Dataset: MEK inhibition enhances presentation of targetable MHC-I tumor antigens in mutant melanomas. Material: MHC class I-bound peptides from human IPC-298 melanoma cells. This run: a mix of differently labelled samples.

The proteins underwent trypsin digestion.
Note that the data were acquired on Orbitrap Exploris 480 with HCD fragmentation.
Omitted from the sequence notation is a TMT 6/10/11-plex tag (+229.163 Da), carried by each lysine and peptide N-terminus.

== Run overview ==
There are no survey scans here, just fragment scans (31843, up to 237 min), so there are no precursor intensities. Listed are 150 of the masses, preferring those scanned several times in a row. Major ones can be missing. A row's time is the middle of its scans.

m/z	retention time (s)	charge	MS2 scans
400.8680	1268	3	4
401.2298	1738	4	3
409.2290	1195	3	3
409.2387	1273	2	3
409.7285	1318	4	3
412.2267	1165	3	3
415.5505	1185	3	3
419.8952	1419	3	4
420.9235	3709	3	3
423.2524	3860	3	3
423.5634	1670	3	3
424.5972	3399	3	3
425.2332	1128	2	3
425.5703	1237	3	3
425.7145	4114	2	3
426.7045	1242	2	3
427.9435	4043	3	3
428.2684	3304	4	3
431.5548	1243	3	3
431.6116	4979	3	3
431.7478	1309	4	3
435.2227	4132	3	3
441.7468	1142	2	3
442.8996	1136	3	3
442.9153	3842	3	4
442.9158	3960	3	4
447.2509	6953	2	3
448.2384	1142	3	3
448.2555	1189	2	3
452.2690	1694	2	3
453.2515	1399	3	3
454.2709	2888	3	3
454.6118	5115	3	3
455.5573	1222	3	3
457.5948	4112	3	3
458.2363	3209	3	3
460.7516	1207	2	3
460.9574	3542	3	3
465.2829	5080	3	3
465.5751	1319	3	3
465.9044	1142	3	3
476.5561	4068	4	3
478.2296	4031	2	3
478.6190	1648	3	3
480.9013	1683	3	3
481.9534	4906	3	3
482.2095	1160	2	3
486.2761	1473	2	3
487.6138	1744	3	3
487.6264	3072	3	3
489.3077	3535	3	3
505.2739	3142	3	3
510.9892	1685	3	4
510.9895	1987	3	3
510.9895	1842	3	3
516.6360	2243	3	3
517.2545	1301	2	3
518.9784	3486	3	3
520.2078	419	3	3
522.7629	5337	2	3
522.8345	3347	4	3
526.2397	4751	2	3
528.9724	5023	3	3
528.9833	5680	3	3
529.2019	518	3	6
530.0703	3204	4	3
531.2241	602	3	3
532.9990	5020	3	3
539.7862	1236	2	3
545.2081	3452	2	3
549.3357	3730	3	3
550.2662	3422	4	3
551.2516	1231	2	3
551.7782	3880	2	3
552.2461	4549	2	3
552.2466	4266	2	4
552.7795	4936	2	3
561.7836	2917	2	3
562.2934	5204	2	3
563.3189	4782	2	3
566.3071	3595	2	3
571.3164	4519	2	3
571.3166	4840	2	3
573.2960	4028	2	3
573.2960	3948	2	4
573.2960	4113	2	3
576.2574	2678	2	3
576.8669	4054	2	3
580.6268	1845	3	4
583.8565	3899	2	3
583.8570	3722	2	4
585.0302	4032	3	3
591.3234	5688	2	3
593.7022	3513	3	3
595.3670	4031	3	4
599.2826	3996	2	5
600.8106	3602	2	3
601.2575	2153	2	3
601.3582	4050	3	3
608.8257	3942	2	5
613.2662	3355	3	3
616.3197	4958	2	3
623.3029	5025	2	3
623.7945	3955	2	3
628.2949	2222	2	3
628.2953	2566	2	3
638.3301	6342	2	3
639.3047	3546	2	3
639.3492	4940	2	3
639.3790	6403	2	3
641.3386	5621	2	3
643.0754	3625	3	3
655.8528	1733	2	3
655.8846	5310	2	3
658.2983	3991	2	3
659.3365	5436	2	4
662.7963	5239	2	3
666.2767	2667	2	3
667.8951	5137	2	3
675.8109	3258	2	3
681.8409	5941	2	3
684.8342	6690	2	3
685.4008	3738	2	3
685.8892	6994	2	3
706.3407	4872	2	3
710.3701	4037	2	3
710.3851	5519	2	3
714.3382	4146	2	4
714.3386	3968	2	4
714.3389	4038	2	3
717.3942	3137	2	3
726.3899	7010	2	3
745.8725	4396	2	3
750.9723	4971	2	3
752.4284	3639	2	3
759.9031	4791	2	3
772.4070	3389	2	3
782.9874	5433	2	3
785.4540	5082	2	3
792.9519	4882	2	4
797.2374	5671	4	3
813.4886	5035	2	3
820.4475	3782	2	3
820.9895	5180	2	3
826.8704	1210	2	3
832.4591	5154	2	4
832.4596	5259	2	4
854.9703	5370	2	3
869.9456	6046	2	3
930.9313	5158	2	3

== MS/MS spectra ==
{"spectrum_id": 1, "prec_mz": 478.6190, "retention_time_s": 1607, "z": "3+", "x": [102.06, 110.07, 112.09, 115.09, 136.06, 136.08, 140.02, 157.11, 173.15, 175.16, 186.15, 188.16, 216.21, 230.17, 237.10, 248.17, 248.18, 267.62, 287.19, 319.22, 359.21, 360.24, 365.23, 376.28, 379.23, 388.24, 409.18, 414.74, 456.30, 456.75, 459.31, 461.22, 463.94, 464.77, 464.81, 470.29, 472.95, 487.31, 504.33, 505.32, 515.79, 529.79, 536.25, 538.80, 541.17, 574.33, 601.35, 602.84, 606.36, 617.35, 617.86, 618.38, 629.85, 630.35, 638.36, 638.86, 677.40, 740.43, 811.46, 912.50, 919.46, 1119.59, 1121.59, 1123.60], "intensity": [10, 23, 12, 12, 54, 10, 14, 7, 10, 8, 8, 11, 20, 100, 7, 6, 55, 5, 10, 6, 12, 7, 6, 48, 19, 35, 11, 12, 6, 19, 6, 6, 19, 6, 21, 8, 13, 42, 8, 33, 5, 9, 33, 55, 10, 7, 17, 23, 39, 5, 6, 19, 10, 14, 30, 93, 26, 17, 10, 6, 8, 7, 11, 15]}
Peaks accounted for:
- 102.06: immonium E
- 112.09: immonium R-NH3
- 230.17: whole tag
- 287.19: b(1)
- 360.24: a(2)
- 376.28: y(1)
- 379.23: b(5) 2+
- 388.24: b(2)
- 414.74: b(6) 2+
- 459.31: a(3)
- 472.95: p-NH3 3+
- 487.31: b(3)
- 505.32: y(2)
- 529.79: b(8) 2+
- 574.33: y(8) 2+
- 601.35: b(4)
- 606.36: y(3)
- 677.40: y(4)
- 740.43: b(5)-NH3
- 811.46: b(6)-NH3
- 912.50: b(7)-NH3
Assignment: GTVNRATEK (secure)
Source protein: Securin (PTTG1, O95997) (or a close relative)

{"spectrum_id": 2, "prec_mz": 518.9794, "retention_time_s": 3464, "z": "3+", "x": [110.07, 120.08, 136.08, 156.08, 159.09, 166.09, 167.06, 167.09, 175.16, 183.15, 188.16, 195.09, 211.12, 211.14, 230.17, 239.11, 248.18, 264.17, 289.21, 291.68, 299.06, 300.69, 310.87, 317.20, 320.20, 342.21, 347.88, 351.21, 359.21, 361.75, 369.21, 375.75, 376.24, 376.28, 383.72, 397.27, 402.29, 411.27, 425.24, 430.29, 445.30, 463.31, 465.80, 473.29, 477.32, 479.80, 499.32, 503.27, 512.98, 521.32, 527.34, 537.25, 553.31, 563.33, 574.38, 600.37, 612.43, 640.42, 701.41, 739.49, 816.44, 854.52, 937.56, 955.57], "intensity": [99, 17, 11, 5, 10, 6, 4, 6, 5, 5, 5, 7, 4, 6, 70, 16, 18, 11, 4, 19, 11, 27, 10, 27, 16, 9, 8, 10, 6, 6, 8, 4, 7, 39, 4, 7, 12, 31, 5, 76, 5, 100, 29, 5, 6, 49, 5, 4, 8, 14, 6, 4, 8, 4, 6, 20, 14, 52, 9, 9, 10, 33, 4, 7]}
Peaks accounted for:
- 110.07: immonium H
- 183.15: LP-CO internal
- 211.12: TH-CO internal
- 211.14: LP internal
- 230.17: whole tag
- 239.11: TH internal
- 289.21: a(1)
- 291.68: y(3)-H2O 2+
- 300.69: y(3) 2+
- 317.20: b(1)
- 342.21: y(4)-H2O 2+
- 351.21: y(4) 2+
- 376.28: y(1)
- 402.29: a(2)
- 425.24: PLVD internal
- 430.29: b(2)
- 445.30: y(2)-H2O
- 463.31: y(2)
- 512.98: p-H2O 3+
- 527.34: b(3)
- 563.33: y(8) 2+
- 600.37: y(3)
- 612.43: a(4)
- 640.42: b(4)
- 701.41: y(4)
- 739.49: b(5)
- 816.44: y(5)
- 854.52: b(6)
- 937.56: b(7)-H2O
- 955.57: b(7)
Assignment: SLPLVDTHSK (secure)
Source protein: Vimentin (VIM, P08670)

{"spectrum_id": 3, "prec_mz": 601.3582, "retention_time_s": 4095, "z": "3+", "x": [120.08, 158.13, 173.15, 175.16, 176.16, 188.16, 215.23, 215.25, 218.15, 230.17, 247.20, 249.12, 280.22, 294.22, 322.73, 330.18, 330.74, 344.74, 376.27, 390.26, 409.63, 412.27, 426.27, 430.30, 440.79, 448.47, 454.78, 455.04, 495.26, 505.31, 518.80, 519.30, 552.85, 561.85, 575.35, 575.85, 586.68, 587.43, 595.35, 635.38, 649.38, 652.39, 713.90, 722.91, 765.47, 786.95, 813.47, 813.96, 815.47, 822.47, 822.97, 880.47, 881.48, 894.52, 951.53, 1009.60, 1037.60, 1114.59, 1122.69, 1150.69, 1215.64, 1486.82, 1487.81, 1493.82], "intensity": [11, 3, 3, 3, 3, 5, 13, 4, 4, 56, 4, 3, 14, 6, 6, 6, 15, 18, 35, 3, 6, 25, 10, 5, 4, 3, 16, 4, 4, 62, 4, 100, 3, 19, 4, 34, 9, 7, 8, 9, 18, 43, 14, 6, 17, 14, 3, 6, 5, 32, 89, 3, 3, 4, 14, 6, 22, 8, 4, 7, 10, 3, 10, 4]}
Peaks accounted for:
- 120.08: immonium F
- 230.17: whole tag
- 294.22: b(1) 2+
- 344.74: b(2) 2+
- 376.27: y(1)
- 426.27: b(3) 2+
- 454.78: b(4) 2+
- 519.30: b(5) 2+
- 575.85: b(6) 2+
- 587.43: b(1)
- 595.35: p-H2O 3+
- 649.38: b(7) 2+
- 652.39: y(3)
- 713.90: b(8) 2+
- 765.47: y(4)
- 894.52: y(5)
- 951.53: y(6)
- 1009.60: a(5)
- 1037.60: b(5)
- 1114.59: y(7)
- 1122.69: a(6)
- 1150.69: b(6)
- 1215.64: y(8)
Assignment: KTYGEIFEK (secure)
Source protein: NADH dehydrogenase [ubiquinone] 1 subunit C2 (NDUFC2, O95298)

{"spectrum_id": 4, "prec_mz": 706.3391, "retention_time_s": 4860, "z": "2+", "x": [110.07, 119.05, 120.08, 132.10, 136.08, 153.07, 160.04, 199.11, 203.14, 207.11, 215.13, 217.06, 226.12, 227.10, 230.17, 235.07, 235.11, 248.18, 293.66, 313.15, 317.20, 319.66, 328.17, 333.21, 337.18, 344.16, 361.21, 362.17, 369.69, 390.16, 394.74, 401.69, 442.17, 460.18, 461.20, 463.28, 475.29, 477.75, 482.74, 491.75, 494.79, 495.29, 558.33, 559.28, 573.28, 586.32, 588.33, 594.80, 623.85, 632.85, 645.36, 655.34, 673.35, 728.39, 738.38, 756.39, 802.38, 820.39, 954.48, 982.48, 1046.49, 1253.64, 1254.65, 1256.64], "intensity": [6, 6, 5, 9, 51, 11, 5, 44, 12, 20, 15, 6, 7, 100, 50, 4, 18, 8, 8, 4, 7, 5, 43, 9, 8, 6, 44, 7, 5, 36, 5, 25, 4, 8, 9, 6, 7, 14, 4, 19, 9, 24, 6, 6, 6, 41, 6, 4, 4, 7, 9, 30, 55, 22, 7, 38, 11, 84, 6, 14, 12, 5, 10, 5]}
Peaks accounted for:
- 132.10: y(1)
- 136.08: immonium Y
- 203.14: y(2)
- 230.17: whole tag
- 313.15: PQS internal
- 333.21: a(1)
- 361.21: b(1)
- 390.16: PEY internal
- 460.18: PQSM[Oxidation] internal
- 461.20: PEYA internal
- 558.33: a(3)
- 586.32: b(3)
- 645.36: a(4)
- 655.34: b(4)-H2O
- 673.35: b(4)
- 756.39: b(5)-CH4SO
- 802.38: b(5)-H2O
- 820.39: b(5)
- 982.48: b(7)-CH4SO
- 1046.49: b(7)
Assignment: MPQSM[Oxidation]PEYAL (secure)
Source protein: Lon protease homolog 2, peroxisomal (LONP2, Q86WA8)

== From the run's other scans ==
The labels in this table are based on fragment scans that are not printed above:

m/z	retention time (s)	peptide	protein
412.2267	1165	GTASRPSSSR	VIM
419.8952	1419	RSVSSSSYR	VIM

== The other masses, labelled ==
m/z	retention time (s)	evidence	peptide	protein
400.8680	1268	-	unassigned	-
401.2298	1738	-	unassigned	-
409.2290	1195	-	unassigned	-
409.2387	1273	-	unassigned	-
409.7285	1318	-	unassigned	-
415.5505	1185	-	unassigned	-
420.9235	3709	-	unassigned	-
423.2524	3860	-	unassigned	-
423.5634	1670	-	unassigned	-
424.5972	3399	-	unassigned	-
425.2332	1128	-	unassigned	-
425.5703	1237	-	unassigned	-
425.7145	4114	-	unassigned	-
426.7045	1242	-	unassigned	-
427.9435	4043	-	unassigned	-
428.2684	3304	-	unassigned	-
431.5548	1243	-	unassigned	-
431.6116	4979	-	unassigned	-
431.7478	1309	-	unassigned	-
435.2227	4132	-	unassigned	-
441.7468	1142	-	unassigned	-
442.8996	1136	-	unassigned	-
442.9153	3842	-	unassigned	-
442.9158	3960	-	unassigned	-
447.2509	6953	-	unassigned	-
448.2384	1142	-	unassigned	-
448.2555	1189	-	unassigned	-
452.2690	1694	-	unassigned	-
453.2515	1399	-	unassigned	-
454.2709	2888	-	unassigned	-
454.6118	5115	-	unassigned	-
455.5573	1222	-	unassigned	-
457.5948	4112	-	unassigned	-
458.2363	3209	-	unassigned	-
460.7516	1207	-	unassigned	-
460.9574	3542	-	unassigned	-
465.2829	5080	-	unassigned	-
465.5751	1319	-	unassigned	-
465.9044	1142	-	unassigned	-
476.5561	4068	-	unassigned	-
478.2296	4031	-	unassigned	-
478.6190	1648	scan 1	GTVNRATEK	PTTG1 (or a close relative)
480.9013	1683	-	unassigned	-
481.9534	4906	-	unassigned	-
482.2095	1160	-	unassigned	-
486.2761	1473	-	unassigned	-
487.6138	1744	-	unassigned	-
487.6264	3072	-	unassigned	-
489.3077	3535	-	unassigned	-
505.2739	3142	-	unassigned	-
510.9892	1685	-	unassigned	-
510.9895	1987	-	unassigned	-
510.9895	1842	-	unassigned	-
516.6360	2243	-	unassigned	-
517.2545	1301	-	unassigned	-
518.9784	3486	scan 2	SLPLVDTHSK	VIM
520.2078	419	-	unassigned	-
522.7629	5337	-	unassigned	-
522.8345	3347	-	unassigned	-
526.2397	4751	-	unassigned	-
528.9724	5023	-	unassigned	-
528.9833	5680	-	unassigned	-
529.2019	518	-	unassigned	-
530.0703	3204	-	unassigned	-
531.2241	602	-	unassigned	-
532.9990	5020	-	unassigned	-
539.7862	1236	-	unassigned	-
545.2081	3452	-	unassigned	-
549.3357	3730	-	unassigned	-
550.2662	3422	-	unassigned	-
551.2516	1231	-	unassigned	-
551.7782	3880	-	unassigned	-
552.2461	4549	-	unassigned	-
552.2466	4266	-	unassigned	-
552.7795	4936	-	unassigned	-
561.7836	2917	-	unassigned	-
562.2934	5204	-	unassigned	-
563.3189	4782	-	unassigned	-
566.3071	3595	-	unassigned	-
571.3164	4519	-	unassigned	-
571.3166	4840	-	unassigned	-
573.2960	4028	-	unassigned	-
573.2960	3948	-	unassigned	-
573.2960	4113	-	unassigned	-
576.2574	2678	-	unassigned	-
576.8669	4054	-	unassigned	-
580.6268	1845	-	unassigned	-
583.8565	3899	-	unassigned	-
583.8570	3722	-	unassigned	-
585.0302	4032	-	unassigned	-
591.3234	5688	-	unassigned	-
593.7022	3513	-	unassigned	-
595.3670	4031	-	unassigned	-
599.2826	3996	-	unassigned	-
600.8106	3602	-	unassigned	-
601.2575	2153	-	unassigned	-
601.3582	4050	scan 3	KTYGEIFEK	NDUFC2
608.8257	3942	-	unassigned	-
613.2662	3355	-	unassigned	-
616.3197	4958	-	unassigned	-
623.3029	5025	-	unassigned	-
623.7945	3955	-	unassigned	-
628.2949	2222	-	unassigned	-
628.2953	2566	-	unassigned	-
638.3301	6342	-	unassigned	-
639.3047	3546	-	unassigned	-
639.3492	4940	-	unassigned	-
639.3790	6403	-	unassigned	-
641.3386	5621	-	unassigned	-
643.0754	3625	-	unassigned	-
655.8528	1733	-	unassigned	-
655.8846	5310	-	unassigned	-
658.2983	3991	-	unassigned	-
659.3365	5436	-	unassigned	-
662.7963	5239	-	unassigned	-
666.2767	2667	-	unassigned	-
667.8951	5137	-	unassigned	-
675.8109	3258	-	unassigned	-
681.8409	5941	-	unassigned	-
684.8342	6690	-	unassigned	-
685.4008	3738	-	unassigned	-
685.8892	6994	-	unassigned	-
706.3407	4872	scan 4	MPQSM[Oxidation]PEYAL	LONP2
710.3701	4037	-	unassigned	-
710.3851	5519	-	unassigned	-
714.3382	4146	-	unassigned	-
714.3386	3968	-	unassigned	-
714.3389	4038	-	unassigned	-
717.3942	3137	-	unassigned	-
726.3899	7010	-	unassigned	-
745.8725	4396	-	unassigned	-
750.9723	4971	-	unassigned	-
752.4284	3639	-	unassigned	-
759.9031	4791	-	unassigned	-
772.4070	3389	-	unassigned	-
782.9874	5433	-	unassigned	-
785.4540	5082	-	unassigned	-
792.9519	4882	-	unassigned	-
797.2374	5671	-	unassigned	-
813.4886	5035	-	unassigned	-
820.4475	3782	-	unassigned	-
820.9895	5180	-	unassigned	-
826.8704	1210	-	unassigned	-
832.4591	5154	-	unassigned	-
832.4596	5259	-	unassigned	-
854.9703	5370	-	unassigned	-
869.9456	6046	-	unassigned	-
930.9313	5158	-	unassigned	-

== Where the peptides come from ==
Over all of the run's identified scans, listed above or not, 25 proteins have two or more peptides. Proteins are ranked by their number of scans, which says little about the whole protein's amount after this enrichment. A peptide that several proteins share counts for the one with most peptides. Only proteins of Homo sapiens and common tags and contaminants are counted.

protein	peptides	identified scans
Vimentin (VIM, P08670)	19	97
NADH dehydrogenase [ubiquinone] 1 subunit C2 (NDUFC2, O95298)	2	23
U5 small nuclear ribonucleoprotein 200 kDa helicase (SNRNP200, O75643)	2	16
Cyclin-dependent kinase 2 (CDK2, P24941)	2	13
WD repeat-containing protein 46 (WDR46, O15213)	2	13
Small ribosomal subunit protein uS3 (RPS3, P23396)	3	11
Actin, cytoplasmic 2 (ACTG1, P63261) (or a close relative)	2	9
Sorting nexin-8 (SNX8, Q9Y5X2)	3	8
Transmembrane glycoprotein NMB (GPNMB, Q14956)	3	8
Cytoplasmic dynein 1 heavy chain 1 (DYNC1H1, Q14204)	2	8
Securin (PTTG1, O95997) (or a close relative)	2	8
DNA-dependent protein kinase catalytic subunit (PRKDC, P78527)	4	7
Calpain-3 (CAPN3, P20807)	2	7
Cip1-interacting zinc finger protein (CIZ1, Q9ULV3)	2	7
MYND-type zinc finger-containing chromatin reader ZMYND8 (ZMYND8, Q9ULU4)	3	6
Citron Rho-interacting kinase (CIT, O14578)	2	6
Insulin receptor substrate 2 (IRS2, Q9Y4H2)	2	5
Lon protease homolog 2, peroxisomal (LONP2, Q86WA8)	2	5
Cytoplasmic dynein 2 heavy chain 1 (DYNC2H1, Q8NCM8)	2	4
Melanophilin (MLPH, Q9BV36)	2	4
Ubiquitin-ribosomal protein eL40 fusion protein (UBA52, P62987) (or a close relative)	2	3
Large ribosomal subunit protein eL8 (RPL7A, P62424)	2	3
Gamma-interferon-inducible protein 16 (IFI16, Q16666)	2	3
Pescadillo homolog (PES1, O00541)	2	3
Heat shock protein HSP 90-beta (HSP90AB1, P08238) (or a close relative)	2	2